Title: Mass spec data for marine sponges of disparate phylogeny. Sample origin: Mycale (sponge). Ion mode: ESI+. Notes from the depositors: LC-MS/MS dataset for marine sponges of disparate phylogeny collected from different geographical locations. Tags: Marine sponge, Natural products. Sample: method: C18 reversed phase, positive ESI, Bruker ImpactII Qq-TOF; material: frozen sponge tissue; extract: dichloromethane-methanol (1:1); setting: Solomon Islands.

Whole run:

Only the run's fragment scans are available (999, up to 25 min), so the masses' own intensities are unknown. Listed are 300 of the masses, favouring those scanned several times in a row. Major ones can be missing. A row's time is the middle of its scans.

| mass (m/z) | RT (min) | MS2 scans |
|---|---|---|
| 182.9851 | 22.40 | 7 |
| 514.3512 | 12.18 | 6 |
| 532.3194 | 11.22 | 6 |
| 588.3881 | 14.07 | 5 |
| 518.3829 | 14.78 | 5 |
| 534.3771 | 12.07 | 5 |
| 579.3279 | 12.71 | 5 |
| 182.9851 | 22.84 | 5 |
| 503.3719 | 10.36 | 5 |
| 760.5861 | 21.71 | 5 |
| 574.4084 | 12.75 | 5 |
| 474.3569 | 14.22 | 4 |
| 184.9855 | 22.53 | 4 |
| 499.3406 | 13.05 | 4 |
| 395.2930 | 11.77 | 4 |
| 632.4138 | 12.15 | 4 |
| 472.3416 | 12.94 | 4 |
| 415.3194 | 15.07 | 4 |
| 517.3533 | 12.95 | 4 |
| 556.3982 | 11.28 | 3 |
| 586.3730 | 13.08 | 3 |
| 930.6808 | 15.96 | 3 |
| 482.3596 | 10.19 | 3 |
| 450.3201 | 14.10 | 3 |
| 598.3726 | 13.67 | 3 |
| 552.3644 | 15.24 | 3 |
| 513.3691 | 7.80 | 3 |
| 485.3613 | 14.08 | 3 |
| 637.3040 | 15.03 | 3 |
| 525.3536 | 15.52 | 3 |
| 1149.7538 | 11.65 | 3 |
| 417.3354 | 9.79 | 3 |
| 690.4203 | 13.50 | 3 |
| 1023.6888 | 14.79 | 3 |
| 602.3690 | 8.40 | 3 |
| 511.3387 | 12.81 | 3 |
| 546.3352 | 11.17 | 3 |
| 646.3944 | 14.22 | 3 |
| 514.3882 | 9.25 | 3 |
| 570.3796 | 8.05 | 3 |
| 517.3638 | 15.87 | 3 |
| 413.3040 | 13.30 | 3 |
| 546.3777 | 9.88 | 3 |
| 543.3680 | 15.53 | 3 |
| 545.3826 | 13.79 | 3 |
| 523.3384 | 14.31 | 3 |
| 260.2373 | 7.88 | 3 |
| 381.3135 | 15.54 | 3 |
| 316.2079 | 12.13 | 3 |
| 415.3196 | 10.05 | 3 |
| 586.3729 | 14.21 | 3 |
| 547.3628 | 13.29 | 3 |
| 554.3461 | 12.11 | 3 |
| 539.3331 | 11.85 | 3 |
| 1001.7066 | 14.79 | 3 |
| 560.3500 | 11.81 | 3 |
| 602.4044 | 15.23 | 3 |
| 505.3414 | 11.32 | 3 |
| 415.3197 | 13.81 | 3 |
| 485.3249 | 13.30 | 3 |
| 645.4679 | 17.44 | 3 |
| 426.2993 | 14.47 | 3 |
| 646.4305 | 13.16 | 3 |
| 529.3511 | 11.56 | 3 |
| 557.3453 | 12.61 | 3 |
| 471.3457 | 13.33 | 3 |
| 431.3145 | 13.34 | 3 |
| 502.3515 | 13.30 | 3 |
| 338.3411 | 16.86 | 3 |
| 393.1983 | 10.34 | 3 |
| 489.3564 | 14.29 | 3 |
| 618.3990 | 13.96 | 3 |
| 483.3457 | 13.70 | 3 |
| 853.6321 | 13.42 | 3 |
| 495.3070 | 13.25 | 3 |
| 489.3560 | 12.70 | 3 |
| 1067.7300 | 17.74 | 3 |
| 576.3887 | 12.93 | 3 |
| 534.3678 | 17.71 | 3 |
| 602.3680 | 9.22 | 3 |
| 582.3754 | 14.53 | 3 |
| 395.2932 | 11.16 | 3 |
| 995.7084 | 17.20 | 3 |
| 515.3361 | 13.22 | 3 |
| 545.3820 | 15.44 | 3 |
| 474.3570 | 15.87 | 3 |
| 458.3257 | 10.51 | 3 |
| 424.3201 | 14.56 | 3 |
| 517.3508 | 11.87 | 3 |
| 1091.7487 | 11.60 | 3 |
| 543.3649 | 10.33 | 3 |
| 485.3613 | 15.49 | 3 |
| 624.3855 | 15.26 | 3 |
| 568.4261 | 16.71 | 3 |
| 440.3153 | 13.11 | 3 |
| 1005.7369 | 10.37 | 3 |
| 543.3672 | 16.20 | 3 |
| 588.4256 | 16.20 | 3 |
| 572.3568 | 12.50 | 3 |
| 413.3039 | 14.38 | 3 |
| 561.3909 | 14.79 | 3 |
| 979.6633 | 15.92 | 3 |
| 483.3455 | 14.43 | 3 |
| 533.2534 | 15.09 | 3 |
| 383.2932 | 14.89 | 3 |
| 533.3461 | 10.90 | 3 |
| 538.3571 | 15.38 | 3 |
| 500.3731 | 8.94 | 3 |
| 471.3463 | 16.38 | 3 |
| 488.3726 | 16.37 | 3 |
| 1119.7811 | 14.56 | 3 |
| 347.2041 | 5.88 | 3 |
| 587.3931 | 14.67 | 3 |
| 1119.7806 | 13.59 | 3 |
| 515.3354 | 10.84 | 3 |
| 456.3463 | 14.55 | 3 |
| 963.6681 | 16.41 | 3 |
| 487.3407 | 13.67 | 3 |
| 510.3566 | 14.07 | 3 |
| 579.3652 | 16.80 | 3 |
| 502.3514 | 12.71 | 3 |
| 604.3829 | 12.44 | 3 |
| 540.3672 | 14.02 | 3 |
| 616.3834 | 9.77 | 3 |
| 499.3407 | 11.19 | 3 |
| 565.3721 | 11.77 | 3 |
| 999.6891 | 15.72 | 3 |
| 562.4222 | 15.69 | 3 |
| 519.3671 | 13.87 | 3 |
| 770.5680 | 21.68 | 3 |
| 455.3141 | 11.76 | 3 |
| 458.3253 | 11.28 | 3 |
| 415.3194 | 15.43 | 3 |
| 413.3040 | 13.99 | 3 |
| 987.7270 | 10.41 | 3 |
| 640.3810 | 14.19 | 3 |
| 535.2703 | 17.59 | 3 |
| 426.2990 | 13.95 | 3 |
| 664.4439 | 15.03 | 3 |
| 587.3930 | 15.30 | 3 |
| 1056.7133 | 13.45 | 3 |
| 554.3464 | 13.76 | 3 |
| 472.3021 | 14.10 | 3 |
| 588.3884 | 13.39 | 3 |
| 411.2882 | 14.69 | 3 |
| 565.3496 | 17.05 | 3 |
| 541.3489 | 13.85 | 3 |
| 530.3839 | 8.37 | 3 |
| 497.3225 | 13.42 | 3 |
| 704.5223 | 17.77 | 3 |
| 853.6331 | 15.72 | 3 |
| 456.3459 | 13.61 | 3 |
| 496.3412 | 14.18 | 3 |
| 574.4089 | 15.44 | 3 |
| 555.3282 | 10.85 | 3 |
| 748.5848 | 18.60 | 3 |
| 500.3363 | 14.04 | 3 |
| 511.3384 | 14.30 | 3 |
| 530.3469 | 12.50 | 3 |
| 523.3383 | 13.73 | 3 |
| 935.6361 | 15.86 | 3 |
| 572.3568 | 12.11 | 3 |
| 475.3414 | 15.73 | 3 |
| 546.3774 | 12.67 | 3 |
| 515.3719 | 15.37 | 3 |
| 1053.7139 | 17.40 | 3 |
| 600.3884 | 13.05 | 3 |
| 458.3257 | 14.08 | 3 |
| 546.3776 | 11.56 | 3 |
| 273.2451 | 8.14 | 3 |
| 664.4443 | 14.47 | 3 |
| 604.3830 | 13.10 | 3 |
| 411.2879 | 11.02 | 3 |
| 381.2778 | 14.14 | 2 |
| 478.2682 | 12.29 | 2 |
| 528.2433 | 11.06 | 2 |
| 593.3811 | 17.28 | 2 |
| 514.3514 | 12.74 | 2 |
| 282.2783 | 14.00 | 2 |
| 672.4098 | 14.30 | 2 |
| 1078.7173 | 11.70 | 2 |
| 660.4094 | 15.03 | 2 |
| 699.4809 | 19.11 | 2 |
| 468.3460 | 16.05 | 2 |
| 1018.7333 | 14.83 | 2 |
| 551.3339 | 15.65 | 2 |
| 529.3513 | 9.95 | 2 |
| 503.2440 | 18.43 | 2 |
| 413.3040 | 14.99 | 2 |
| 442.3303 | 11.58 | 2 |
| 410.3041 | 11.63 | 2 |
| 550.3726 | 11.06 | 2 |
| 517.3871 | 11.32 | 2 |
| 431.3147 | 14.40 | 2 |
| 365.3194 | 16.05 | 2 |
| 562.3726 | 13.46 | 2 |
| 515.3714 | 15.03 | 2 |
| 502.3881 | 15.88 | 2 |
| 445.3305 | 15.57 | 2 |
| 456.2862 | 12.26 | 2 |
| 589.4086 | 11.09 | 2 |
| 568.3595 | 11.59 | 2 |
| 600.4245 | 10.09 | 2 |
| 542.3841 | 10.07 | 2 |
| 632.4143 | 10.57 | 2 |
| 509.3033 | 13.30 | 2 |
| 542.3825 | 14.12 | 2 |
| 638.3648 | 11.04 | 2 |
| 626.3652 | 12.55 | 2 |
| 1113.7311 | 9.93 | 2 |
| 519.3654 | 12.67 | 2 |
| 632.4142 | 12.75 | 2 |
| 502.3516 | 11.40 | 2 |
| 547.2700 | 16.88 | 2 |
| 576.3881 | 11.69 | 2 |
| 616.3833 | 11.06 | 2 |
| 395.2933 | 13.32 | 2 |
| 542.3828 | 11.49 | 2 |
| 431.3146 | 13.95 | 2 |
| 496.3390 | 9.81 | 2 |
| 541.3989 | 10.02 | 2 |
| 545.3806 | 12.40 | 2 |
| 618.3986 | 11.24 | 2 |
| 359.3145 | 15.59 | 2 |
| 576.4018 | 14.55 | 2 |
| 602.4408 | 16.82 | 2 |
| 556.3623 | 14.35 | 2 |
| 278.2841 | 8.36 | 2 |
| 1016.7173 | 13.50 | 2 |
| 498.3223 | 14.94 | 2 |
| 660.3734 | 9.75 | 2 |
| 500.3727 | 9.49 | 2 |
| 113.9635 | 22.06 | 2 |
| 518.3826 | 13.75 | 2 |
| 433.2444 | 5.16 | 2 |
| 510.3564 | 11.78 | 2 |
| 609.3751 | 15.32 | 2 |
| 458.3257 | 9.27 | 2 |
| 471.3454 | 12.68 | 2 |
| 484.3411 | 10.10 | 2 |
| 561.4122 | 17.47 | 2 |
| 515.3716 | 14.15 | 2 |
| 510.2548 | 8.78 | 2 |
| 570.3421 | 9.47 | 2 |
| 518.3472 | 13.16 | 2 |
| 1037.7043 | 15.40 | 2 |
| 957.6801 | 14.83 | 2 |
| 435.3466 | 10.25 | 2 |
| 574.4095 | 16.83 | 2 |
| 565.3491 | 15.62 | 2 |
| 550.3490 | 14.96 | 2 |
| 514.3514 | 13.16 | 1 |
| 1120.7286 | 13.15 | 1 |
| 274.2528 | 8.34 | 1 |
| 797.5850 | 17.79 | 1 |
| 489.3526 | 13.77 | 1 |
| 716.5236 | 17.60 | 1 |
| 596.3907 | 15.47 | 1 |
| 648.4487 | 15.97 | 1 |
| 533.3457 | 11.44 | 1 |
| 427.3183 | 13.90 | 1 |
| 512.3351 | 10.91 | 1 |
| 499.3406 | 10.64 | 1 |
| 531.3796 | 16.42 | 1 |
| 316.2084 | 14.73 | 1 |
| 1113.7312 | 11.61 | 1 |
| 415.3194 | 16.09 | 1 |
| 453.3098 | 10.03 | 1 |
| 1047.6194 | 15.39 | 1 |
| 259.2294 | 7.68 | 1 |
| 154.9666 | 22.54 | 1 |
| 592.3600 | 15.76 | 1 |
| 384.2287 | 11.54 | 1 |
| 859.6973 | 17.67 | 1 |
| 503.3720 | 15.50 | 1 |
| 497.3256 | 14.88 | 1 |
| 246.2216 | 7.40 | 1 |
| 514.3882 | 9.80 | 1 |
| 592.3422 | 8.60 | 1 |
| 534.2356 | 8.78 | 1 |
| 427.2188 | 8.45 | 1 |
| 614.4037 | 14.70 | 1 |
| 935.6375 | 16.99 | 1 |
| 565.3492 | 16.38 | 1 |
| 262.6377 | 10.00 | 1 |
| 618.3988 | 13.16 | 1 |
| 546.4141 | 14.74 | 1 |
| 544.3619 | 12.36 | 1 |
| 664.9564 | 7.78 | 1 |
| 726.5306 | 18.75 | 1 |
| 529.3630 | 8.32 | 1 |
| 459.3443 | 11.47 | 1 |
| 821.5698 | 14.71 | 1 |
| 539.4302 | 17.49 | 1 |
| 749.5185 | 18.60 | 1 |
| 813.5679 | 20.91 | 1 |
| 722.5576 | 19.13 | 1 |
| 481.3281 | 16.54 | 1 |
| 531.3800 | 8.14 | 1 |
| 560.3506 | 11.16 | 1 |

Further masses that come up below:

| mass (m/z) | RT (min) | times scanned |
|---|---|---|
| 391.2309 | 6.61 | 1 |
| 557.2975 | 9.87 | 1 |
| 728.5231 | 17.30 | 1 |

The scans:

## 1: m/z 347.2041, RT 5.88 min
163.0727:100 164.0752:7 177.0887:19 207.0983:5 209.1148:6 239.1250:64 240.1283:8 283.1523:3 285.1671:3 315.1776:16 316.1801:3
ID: [M+H]+ of C13H26N6O5; best candidate, uncertain: COCNc1nc(N(COC)COC)nc(N(COC)COC)n1. Estimated probability 0.69. Class: Triazines.
Peak formulas, by exact mass: 163.0727: C6H7N6+ | 177.0887: C7H9N6+ | 207.0983: C7H15N2O5+ | 315.1776: C12H23N6O4+ loss of CH4O
Structure candidates for C13H26N6O5 [M+H]+, most likely first: 0.69 COCNc1nc(N(COC)COC)nc(N(COC)COC)n1 | 0.31 not listed

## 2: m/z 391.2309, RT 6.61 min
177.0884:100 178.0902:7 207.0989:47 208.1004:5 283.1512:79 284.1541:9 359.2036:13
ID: C15H30N6O6, seen as [M+H]+; assigned to Hexa(methoxymethyl)melamine, COCN(COC)c1nc(N(COC)COC)nc(N(COC)COC)n1. Estimated probability 0.96. Class: Organonitrogen compounds.
Peak formulas, by exact mass: 177.0884: C7H9N6+ | 207.0989: C8H11N6O+ | 359.2036: C14H27N6O5+ loss of CH4O
Structure candidates for C15H30N6O6 [M+H]+, most likely first: 0.96 Hexa(methoxymethyl)melamine, COCN(COC)c1nc(N(COC)COC)nc(N(COC)COC)n1 | 0.04 not listed

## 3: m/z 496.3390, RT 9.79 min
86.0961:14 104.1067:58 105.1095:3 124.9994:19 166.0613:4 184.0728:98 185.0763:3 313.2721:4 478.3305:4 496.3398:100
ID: [M+H]+ of LPC 16:0, C24H50NO7P (rule-based lipid annotation).
Peak formulas, by exact mass: 86.0961: C5H12N+ | 104.1067: C5H14NO+ | 124.9994: C2H6O4P+ | 166.0613: C5H13NO3P+ | 184.0728: C5H15NO4P+ | 496.3398: C24H51NO7P+ precursor

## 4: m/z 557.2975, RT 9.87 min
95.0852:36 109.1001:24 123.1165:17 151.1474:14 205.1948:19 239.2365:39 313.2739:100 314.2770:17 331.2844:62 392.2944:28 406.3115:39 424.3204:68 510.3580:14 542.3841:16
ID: Tentatively the lipid SQMG 16:0 (C25H48O11S, [M+H]+). Estimated probability 0.54.
Peak formulas, by exact mass: 95.0852: C7H11+ | 109.1001: C8H13+ | 239.2365: C16H31O+ | 313.2739: C19H37O3+ | 331.2844: C19H39O4+

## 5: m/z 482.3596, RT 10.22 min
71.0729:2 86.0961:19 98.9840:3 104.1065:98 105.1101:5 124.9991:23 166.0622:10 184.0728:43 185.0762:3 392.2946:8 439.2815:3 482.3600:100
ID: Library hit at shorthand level: LPC O-16:0 | C24H52NO6P | [M+H]+.
Peak formulas, by exact mass: 86.0961: C5H12N+ | 98.9840: H4O4P+ | 104.1065: C5H14NO+ | 124.9991: C2H6O4P+ | 166.0622: C5H13NO3P+ | 184.0728: C5H15NO4P+ | 482.3600: C24H53NO6P+ precursor

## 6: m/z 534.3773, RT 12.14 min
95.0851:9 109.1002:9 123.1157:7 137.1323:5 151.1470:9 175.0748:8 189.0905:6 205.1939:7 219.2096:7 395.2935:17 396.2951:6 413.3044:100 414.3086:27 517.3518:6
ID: C31H52NO6+; most likely C31H48O6 as [M+NH4]+. No structure assigned. Estimated probability 0.99.
Peak formulas, by exact mass: 95.0851: C7H11+ | 109.1002: C8H13+ | 175.0748: C11H11O2+ | 189.0905: C12H13O2+ | 219.2096: C16H27+ | 413.3044: C27H41O3+ | 517.3518: C31H49O6+ loss of NH3

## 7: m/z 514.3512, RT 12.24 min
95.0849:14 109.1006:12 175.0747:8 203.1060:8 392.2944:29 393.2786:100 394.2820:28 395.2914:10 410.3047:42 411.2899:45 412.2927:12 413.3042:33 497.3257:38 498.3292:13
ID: C31H48NO5+; most likely C31H47NO5 as [M+H]+. No structure assigned. Estimated probability 0.80.
Peak formulas, by exact mass: 95.0849: C7H11+ | 109.1006: C8H13+ | 175.0747: C11H11O2+ | 203.1060: C13H15O2+ | 392.2944: C27H38NO+ | 393.2786: C27H37O2+ | 395.2914: C27H39O2+ | 410.3047: C27H40NO2+ | 411.2899: C27H39O3+ | 413.3042: C27H41O3+ | 497.3257: C31H45O5+ loss of NH3

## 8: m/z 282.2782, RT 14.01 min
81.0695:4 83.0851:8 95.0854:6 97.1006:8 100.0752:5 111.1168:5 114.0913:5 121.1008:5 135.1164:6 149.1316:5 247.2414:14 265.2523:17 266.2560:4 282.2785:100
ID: C18H35NO, seen as [M+H]+: FA 18:1 amide.
Peak formulas, by exact mass: 81.0695: C6H9+ | 83.0851: C6H11+ | 95.0854: C7H11+ | 97.1006: C7H13+ | 100.0752: C5H10NO+ | 111.1168: C8H15+ | 114.0913: C6H12NO+ | 149.1316: C11H17+ | 247.2414: C18H31+ loss of H2O + NH3 | 265.2523: C18H33O+ loss of NH3 | 282.2785: C18H36NO+ precursor

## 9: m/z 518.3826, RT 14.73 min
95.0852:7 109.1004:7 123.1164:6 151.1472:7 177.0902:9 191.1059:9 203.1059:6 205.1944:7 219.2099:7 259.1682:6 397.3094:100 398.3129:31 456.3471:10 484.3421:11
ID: [M+NH4]+ of C31H48O5; a weak lead is CCC1(C)CCCC2(C)C1CCC1(C)C2CC(OC(=O)CC(C)O)C2(C)C3=C(CCC12)C(C)OC3=O or something close to it. Estimated probability 0.51.
Peak formulas, by exact mass: 95.0852: C7H11+ | 109.1004: C8H13+ | 177.0902: C11H13O2+ | 191.1059: C12H15O2+ | 203.1059: C13H15O2+ | 219.2099: C16H27+ | 259.1682: C17H23O2+ | 397.3094: C27H41O2+ | 456.3471: C29H46NO3+ loss of C2H6O2 | 484.3421: C30H46NO4+
Structure candidates for C31H48O5 [M+NH4]+, most likely first: 0.36 CCC1(C)CCCC2(C)C1CCC1(C)C2CC(OC(=O)CC(C)O)C2(C)C3=C(CCC12)C(C)OC3=O | 0.64 not listed

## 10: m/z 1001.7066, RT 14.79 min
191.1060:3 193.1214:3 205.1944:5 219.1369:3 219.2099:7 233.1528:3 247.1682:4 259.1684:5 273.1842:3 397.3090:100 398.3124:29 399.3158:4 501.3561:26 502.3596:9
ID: Comes out with scan 9, and the two masses fit one molecule, C31H48O5, as [M+NH4]+ there and [2M+H]+ here. [2M+H]+ of C31H48O5; a weak lead is CCC1(C)CCCC2(C)C1CCC1(C)C2CC(OC(=O)CC(C)O)C2(C)C3=C(CCC12)C(C)OC3=O or something close to it. This ion alone may not settle the call. Estimated probability 0.51.
Peak formulas, by exact mass: 219.2099: C16H27+ | 259.1684: C17H23O2+ | 397.3090: C27H41O2+ | 501.3561: C31H49O5+

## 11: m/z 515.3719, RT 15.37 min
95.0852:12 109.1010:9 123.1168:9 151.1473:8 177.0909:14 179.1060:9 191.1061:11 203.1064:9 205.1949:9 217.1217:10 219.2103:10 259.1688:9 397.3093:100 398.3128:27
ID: [M+H]+ of C32H50O5; a weak lead is CCC(O)CC(=O)OC1CC2C3(C)CCCC(C)(CC)C3CCC2(C)C2CCC3=C(C(=O)OC3C)C12C or something close to it. Estimated probability 0.51.
Peak formulas, by exact mass: 95.0852: C7H11+ | 109.1010: C8H13+ | 177.0909: C11H13O2+ | 179.1060: C11H15O2+ | 191.1061: C12H15O2+ | 203.1064: C13H15O2+ | 217.1217: C14H17O2+ | 219.2103: C16H27+ | 259.1688: C17H23O2+ | 397.3093: C27H41O2+
Structure candidates for C32H50O5 [M+H]+, most likely first: 0.26 CCC(O)CC(=O)OC1CC2C3(C)CCCC(C)(CC)C3CCC2(C)C2CCC3=C(C(=O)OC3C)C12C | 0.74 not listed

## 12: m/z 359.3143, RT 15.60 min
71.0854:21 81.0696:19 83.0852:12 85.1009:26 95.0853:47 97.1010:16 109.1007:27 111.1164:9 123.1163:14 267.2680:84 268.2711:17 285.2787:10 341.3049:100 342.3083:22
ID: C21H42O4, [M+H]+: MG 18:0 or an isomer (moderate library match).
Peak formulas, by exact mass: 71.0854: C5H11+ | 81.0696: C6H9+ | 83.0852: C6H11+ | 85.1009: C6H13+ | 95.0853: C7H11+ | 97.1010: C7H13+ | 109.1007: C8H13+ | 111.1164: C8H15+ | 267.2680: C18H35O+ loss of C3H8O3 | 285.2787: C18H37O2+ loss of C3H6O2 | 341.3049: C21H41O3+ loss of H2O

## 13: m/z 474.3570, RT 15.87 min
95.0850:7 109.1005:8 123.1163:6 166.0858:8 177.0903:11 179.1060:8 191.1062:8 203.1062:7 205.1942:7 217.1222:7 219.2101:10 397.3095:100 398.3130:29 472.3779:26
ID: [M+NH4]+ of C29H44O4; a weak lead is CCC1(C)CCCC2(C)C1CCC1(C)C2CC(OC(C)=O)C2(C)C3=C(CCC12)C(C)OC3=O or something close to it. Estimated probability 0.50.
Peak formulas, by exact mass: 95.0850: C7H11+ | 109.1005: C8H13+ | 166.0858: C9H12NO2+ | 177.0903: C11H13O2+ | 179.1060: C11H15O2+ | 191.1062: C12H15O2+ | 203.1062: C13H15O2+ | 217.1222: C14H17O2+ | 219.2101: C16H27+ | 397.3095: C27H41O2+ loss of C2H7NO2
Structure candidates for C29H44O4 [M+NH4]+, most likely first: 0.25 CCC1(C)CCCC2(C)C1CCC1(C)C2CC(OC(C)=O)C2(C)C3=C(CCC12)C(C)OC3=O | 0.75 not listed

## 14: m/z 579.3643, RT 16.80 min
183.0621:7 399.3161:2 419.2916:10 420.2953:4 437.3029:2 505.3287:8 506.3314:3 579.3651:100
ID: [M+Na]+ of C34H52O6; a weak lead is CCC(=O)OC(C)CC(=O)OC1CC2C3(C)CCCC(C)(CC)C3CCC2(C)C2CC=C(C(C)=O)C(C=O)C12C or something close to it. Estimated probability 0.52.
Peak formulas, by exact mass: 183.0621: C7H12NaO4+ | 579.3651: C34H52NaO6+ precursor
Structure candidates for C34H52O6 [M+Na]+, most likely first: 0.37 CCC(=O)OC(C)CC(=O)OC1CC2C3(C)CCCC(C)(CC)C3CCC2(C)C2CC=C(C(C)=O)C(C=O)C12C | 0.04 CCOC(=O)C(C)CC(=O)OC1CC2C3(C)CCCC(C)(CC)C3CCC2(C)C2CC=C(C(C)=O)C(C=O)C12C | 0.59 not listed

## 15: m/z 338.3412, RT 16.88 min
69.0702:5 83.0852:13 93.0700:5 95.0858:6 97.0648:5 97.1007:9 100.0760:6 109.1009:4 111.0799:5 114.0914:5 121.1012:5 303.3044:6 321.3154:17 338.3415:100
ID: [M+H]+ of FA 22:1 amide, C22H43NO. Estimated probability 0.94.
Peak formulas, by exact mass: 69.0702: C5H9+ | 83.0852: C6H11+ | 93.0700: C7H9+ | 95.0858: C7H11+ | 97.0648: C6H9O+ | 97.1007: C7H13+ | 100.0760: C5H10NO+ | 109.1009: C8H13+ | 111.0799: C7H11O+ | 114.0914: C6H12NO+ | 303.3044: C22H39+ loss of H2O + NH3 | 321.3154: C22H41O+ loss of NH3 | 338.3415: C22H44NO+ precursor

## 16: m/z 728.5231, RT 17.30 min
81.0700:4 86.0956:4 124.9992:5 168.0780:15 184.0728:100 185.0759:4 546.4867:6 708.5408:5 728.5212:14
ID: phosphatidylcholine; PC 32:3; C40H74NO8P; [M+H]+.
Peak formulas, by exact mass: 86.0956: C5H12N+ | 124.9992: C2H6O4P+ | 168.0780: C5H15NO3P+ | 184.0728: C5H15NO4P+ | 546.4867: C35H64NO3+ | 728.5212: C40H75NO8P+ precursor

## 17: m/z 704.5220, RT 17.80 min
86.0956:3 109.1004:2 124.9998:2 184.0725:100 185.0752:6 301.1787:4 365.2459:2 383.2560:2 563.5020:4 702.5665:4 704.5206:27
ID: [M+H]+ of PC 30:1, C38H74NO8P (rule-based lipid annotation).
Peak formulas, by exact mass: 184.0725: C5H15NO4P+ | 563.5020: C36H67O4+ | 704.5206: C38H75NO8P+ precursor

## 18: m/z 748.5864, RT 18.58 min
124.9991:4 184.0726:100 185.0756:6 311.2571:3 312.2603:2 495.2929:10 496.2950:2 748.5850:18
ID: Lipid: PC 33:0 (C41H82NO8P, [M+H]+).
Peak formulas, by exact mass: 184.0726: C5H15NO4P+ | 748.5850: C41H83NO8P+ precursor

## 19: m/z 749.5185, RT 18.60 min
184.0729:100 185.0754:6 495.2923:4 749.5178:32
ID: Tentatively the lipid SM 37:7;O3 (C42H73N2O7P, [M+H]+). Estimated probability 0.60.
Peak formulas, by exact mass: 184.0729: C5H15NO4P+ | 749.5178: C42H74N2O7P+ precursor

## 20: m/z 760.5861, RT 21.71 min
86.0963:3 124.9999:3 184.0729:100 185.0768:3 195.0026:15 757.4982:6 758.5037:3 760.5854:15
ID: phosphatidylcholine; PC 34:1; C42H82NO8P; [M+H]+.
Peak formulas, by exact mass: 184.0729: C5H15NO4P+ | 760.5854: C42H83NO8P+ precursor

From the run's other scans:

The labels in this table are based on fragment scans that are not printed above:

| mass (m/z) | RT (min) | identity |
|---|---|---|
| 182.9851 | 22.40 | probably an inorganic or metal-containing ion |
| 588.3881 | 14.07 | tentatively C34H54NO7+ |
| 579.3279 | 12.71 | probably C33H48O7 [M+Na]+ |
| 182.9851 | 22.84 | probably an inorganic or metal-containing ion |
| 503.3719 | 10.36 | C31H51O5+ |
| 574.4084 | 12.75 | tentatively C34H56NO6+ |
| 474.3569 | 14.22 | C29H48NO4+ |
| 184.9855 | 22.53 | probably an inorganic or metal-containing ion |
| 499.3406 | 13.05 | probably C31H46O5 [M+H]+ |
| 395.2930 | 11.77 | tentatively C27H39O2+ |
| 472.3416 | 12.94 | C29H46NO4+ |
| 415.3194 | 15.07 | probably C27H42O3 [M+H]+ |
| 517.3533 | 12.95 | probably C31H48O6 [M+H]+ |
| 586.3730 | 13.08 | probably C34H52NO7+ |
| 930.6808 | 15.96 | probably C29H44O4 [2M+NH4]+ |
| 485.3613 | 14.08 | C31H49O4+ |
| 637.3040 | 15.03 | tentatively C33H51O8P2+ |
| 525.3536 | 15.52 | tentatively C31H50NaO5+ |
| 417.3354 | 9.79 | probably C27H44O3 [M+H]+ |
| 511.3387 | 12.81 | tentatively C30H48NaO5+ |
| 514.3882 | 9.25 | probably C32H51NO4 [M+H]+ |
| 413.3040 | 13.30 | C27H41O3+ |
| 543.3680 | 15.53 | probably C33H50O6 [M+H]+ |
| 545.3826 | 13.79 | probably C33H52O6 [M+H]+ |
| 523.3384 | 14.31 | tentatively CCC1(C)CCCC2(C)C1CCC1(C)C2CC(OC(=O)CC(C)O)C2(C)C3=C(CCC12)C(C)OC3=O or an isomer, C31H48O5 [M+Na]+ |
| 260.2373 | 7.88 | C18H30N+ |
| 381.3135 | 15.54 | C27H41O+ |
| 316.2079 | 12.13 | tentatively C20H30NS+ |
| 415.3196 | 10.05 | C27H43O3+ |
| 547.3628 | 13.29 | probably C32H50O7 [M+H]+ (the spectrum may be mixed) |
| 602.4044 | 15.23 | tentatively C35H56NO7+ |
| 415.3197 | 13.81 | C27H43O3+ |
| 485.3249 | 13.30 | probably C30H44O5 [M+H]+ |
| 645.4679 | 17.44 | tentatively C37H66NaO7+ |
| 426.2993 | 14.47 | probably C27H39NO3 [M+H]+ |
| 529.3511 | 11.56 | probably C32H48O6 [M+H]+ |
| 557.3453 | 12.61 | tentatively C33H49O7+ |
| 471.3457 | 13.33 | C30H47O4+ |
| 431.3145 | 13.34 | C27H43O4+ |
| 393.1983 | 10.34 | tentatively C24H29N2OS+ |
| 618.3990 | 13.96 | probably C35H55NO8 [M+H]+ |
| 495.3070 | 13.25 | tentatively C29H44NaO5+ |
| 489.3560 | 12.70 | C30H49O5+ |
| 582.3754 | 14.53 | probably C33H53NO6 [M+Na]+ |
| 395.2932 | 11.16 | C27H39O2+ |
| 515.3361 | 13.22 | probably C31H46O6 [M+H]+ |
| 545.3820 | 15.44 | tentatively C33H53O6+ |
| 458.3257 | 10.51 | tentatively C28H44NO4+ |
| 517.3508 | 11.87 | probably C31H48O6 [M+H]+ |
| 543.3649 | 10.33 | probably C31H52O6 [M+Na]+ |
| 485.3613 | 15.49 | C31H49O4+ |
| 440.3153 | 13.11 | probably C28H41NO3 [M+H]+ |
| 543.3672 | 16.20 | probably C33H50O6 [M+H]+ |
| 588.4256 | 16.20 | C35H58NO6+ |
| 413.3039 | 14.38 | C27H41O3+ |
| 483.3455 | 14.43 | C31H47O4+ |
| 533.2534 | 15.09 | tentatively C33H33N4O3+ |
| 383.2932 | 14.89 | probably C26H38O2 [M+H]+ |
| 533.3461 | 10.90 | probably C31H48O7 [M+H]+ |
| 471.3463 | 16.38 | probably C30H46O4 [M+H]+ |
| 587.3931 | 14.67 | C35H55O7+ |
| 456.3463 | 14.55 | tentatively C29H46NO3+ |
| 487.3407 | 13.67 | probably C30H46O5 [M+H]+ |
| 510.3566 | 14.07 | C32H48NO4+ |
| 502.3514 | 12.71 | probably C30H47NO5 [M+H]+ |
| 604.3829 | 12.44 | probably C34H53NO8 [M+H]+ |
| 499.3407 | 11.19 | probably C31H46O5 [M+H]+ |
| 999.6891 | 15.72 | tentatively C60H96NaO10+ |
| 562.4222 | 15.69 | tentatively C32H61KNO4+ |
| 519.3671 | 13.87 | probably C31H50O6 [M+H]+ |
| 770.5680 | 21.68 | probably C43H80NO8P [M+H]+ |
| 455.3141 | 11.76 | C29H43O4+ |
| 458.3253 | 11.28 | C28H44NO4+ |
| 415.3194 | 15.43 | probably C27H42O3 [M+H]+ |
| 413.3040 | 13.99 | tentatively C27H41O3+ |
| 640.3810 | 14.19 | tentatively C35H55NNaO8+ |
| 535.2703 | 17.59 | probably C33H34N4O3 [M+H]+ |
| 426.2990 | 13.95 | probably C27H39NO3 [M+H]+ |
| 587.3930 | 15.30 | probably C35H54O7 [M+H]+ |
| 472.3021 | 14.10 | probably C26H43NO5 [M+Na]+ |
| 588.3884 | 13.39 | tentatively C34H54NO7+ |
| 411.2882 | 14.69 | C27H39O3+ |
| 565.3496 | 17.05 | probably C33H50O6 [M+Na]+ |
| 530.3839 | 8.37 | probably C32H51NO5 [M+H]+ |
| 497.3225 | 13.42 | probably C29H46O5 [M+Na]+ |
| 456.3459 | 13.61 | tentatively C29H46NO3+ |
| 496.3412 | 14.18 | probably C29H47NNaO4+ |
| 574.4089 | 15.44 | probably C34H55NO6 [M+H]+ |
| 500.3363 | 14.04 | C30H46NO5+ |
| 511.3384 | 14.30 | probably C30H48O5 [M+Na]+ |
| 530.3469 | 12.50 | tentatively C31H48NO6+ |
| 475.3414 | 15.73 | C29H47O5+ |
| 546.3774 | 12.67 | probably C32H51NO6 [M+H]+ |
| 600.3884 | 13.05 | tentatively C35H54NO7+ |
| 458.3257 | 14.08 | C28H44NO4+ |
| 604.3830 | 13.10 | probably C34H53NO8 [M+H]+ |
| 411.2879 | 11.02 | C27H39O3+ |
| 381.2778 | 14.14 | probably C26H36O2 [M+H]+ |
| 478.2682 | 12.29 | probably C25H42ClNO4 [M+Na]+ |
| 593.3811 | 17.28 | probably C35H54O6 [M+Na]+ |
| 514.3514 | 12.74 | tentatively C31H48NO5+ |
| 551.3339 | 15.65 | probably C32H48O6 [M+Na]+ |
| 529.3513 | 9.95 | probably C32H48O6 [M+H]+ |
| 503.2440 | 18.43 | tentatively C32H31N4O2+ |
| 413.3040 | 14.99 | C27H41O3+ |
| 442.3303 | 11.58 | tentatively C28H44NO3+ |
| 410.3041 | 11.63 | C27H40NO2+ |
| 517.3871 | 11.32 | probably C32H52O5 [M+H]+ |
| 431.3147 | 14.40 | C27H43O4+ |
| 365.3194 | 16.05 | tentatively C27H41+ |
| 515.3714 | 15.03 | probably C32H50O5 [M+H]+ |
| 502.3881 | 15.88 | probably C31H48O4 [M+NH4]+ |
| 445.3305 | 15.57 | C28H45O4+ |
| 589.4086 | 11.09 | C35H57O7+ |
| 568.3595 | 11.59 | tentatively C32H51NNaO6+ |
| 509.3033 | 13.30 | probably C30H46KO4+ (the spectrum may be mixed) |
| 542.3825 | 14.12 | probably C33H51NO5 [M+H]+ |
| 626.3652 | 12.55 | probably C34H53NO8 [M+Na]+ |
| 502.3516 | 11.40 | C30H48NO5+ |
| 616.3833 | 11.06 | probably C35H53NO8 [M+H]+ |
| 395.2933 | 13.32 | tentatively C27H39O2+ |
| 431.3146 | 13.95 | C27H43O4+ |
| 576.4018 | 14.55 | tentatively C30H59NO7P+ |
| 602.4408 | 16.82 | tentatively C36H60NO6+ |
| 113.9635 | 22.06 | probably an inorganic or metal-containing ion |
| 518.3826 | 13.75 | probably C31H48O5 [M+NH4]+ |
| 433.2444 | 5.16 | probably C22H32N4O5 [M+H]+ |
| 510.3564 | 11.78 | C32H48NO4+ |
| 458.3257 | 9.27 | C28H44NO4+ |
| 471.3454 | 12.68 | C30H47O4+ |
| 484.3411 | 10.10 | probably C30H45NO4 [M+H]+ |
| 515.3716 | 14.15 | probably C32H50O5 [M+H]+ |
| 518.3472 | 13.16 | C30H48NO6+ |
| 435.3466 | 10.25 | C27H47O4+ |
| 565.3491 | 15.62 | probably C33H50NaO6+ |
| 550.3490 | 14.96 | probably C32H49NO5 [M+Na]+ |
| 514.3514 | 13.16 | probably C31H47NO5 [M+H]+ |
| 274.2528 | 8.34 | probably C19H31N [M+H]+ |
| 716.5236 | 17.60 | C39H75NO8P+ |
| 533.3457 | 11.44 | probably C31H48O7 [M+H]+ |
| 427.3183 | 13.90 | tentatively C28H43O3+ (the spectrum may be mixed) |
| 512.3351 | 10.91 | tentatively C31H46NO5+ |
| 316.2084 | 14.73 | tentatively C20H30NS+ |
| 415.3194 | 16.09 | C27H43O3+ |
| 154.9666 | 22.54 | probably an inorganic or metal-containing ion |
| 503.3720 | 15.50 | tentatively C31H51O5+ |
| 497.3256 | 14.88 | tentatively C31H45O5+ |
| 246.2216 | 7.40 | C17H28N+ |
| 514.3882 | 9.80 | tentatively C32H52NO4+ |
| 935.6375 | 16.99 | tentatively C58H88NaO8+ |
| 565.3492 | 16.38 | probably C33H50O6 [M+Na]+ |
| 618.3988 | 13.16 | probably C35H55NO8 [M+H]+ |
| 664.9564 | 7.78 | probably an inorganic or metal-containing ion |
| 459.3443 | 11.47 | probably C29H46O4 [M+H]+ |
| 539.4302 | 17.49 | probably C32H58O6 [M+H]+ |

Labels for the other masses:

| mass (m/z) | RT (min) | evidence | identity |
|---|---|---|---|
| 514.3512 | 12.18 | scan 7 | probably C31H47NO5 [M+H]+ |
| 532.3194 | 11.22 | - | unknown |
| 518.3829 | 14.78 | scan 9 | tentatively CCC1(C)CCCC2(C)C1CCC1(C)C2CC(OC(=O)CC(C)O)C2(C)C3=C(CCC12)C(C)OC3=O or an isomer, C31H48O5 [M+NH4]+ |
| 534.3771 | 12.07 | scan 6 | probably C31H48O6 [M+NH4]+ |
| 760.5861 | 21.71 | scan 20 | PC 34:1, C42H82NO8P [M+H]+ |
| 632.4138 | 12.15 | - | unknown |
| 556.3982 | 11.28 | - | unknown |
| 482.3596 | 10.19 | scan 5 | putatively LPC O-16:0, C24H52NO6P [M+H]+ |
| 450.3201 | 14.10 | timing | probably [M+H]+ of the molecule that gives 472.3021 (C26H43NO5) |
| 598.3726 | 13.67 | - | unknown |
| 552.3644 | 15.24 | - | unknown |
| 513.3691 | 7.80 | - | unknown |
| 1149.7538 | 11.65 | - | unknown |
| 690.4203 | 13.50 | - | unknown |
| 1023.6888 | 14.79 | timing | probably [2M+Na]+ of the molecule that gives 518.3829 (C31H48O5) |
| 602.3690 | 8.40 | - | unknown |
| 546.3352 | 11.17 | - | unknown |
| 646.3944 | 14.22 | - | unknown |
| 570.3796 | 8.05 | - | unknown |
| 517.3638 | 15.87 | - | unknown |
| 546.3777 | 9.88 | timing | probably [M+NH4]+ of the molecule that gives 529.3513 (C32H48O6) |
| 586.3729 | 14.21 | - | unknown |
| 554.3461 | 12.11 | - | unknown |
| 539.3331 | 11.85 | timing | probably [M+Na]+ of the molecule that gives 517.3508 (C31H48O6) |
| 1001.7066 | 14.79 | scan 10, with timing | probably [2M+H]+ of the molecule that gives 518.3829 (C31H48O5) |
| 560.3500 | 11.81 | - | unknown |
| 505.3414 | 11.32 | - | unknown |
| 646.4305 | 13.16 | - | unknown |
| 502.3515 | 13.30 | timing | probably [M+NH4]+ of the molecule that gives 485.3249 (C30H44O5) |
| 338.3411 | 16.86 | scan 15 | FA 22:1 amide, C22H43NO [M+H]+, usually a lab contaminant |
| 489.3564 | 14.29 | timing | probably [M+H]+ of the molecule that gives 511.3384 (C30H48O5) |
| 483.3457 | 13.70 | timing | probably [M+H-H2O]+ of the molecule that gives 518.3826 (C31H48O5) |
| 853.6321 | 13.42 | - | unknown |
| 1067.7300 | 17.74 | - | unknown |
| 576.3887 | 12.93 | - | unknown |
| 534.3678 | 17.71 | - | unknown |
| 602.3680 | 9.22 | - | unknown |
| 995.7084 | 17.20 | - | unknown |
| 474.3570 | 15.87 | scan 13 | tentatively CCC1(C)CCCC2(C)C1CCC1(C)C2CC(OC(C)=O)C2(C)C3=C(CCC12)C(C)OC3=O or an isomer, C29H44O4 [M+NH4]+ |
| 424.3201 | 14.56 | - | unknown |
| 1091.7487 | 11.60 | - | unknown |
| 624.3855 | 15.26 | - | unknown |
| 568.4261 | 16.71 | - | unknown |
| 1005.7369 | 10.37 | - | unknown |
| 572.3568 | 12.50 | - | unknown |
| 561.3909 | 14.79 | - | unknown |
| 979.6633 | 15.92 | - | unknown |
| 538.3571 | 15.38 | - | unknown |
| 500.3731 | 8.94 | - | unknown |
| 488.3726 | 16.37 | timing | probably [M+NH4]+ of the molecule that gives 471.3463 (C30H46O4) |
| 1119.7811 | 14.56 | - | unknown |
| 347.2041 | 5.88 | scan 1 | tentatively COCNc1nc(N(COC)COC)nc(N(COC)COC)n1, C13H26N6O5 [M+H]+, usually a lab contaminant |
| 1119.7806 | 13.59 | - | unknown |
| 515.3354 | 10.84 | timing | probably [M+H-H2O]+ of the molecule that gives 533.3461 (C31H48O7) |
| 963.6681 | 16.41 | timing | probably [2M+Na]+ of the molecule that gives 471.3463 (C30H46O4) |
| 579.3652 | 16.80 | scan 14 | tentatively CCC(=O)OC(C)CC(=O)OC1CC2C3(C)CCCC(C)(CC)C3CCC2(C)C2CC=C(C(C)=O)C(C=O)C12C or an isomer, C34H52O6 [M+Na]+ |
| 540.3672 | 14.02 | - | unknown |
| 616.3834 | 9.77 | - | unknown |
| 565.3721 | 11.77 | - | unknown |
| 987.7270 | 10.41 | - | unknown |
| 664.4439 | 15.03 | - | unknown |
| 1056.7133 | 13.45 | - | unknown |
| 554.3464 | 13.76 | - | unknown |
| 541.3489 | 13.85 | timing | probably [M+Na]+ of the molecule that gives 519.3671 (C31H50O6) |
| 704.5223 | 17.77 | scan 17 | PC 30:1, C38H74NO8P [M+H]+ |
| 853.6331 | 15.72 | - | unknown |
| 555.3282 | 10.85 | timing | probably [M+Na]+ of the molecule that gives 533.3461 (C31H48O7) |
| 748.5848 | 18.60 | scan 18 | PC 33:0, C41H82NO8P [M+H]+ |
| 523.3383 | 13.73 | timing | probably [M+Na]+ of the molecule that gives 518.3826 (C31H48O5) |
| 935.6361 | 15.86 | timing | probably [2M+Na]+ of the molecule that gives 474.3570 (C29H44O4) |
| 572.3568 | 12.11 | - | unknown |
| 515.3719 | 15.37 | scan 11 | tentatively CCC(O)CC(=O)OC1CC2C3(C)CCCC(C)(CC)C3CCC2(C)C2CCC3=C(C(=O)OC3C)C12C or an isomer, C32H50O5 [M+H]+ |
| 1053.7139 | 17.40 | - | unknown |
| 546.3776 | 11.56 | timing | probably [M+NH4]+ of the molecule that gives 529.3511 (C32H48O6) |
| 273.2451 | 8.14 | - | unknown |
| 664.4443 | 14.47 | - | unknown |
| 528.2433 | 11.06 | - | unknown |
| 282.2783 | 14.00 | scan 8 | putatively FA 18:1 amide, C18H35NO [M+H]+, usually a lab contaminant |
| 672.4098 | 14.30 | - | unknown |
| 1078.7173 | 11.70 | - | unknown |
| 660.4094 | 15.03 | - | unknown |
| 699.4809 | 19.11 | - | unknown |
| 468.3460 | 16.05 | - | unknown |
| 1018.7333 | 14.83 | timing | probably [2M+NH4]+ of the molecule that gives 518.3829 (C31H48O5) |
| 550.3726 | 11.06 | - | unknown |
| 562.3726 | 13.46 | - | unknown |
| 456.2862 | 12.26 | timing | probably [M+H]+ of the molecule that gives 478.2682 (C25H42ClNO4) |
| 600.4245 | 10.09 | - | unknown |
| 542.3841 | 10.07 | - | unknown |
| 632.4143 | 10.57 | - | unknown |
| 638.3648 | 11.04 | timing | probably [M+Na]+ of the molecule that gives 616.3833 (C35H53NO8) |
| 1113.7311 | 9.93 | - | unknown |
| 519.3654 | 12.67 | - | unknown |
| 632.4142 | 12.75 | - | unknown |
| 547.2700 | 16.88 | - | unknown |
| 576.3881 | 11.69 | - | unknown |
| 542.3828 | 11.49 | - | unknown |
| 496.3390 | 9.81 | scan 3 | LPC 16:0, C24H50NO7P [M+H]+ |
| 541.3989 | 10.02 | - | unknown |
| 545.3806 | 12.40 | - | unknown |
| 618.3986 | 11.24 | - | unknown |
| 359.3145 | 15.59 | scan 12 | tentatively MG 18:0 or an isomer, C21H42O4 [M+H]+ |
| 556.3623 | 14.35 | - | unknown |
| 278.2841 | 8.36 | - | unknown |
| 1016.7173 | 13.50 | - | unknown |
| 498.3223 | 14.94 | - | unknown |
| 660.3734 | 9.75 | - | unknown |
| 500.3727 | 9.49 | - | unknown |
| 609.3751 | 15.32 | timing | probably [M+Na]+ of the molecule that gives 587.3930 (C35H54O7) |
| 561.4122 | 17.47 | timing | probably [M+Na]+ of the molecule that gives 539.4302 (C32H58O6) |
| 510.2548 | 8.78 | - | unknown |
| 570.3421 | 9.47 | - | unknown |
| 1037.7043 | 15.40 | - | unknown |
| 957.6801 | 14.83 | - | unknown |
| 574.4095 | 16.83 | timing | probably [M+NH4]+ of the molecule that gives 579.3652 (C34H52O6) |
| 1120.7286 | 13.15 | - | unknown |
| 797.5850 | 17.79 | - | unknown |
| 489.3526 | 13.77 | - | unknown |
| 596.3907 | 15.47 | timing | probably [M+Na]+ of the molecule that gives 574.4089 (C34H55NO6) |
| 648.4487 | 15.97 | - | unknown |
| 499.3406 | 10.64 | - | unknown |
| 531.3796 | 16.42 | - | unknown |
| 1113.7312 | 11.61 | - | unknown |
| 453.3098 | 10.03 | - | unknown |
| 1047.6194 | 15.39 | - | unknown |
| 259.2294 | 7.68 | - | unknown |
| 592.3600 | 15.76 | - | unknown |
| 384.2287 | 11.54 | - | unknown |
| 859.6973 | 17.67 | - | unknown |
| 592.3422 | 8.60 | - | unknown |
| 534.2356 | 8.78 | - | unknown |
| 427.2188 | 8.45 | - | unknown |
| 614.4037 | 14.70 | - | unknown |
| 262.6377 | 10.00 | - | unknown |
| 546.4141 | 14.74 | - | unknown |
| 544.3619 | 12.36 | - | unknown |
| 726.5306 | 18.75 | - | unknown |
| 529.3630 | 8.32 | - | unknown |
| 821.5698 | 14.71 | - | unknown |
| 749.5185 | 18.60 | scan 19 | tentatively SM 37:7;O3, C42H73N2O7P [M+H]+ |
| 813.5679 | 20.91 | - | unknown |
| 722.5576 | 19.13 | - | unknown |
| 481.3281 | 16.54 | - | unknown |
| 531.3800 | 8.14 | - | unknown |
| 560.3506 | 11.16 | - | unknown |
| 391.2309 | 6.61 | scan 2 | Hexa(methoxymethyl)melamine, C15H30N6O6 [M+H]+, usually a lab contaminant |
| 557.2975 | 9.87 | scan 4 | tentatively SQMG 16:0, C25H48O11S [M+H]+ |
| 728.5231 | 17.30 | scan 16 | PC 32:3, C40H74NO8P [M+H]+ |

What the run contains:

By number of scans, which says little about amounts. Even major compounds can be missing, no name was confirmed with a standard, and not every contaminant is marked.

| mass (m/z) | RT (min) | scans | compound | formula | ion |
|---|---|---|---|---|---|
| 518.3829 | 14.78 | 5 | tentatively CCC1(C)CCCC2(C)C1CCC1(C)C2CC(OC(=O)CC(C)O)C2(C)C3=C(CCC12)C(C)OC3=O or an isomer | C31H48O5 | [M+NH4]+ |
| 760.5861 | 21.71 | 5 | PC 34:1 | C42H82NO8P | [M+H]+ |
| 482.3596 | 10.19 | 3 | putatively LPC O-16:0 | C24H52NO6P | [M+H]+ |
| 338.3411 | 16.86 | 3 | FA 22:1 amide, usually a lab contaminant | C22H43NO | [M+H]+ |
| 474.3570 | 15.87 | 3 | tentatively CCC1(C)CCCC2(C)C1CCC1(C)C2CC(OC(C)=O)C2(C)C3=C(CCC12)C(C)OC3=O or an isomer | C29H44O4 | [M+NH4]+ |
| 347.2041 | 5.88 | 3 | tentatively COCNc1nc(N(COC)COC)nc(N(COC)COC)n1, usually a lab contaminant | C13H26N6O5 | [M+H]+ |
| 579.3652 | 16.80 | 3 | tentatively CCC(=O)OC(C)CC(=O)OC1CC2C3(C)CCCC(C)(CC)C3CCC2(C)C2CC=C(C(C)=O)C(C=O)C12C or an isomer | C34H52O6 | [M+Na]+ |
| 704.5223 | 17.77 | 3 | PC 30:1 | C38H74NO8P | [M+H]+ |
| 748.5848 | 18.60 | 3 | PC 33:0 | C41H82NO8P | [M+H]+ |
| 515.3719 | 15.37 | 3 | tentatively CCC(O)CC(=O)OC1CC2C3(C)CCCC(C)(CC)C3CCC2(C)C2CCC3=C(C(=O)OC3C)C12C or an isomer | C32H50O5 | [M+H]+ |
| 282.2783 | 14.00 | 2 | putatively FA 18:1 amide, usually a lab contaminant | C18H35NO | [M+H]+ |
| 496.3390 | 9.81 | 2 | LPC 16:0 | C24H50NO7P | [M+H]+ |
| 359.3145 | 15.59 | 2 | tentatively MG 18:0 or an isomer | C21H42O4 | [M+H]+ |
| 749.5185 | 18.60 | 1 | tentatively SM 37:7;O3 | C42H73N2O7P | [M+H]+ |
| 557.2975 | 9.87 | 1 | tentatively SQMG 16:0 | C25H48O11S | [M+H]+ |
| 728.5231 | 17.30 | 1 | PC 32:3 | C40H74NO8P | [M+H]+ |
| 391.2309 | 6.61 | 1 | Hexa(methoxymethyl)melamine, usually a lab contaminant | C15H30N6O6 | [M+H]+ |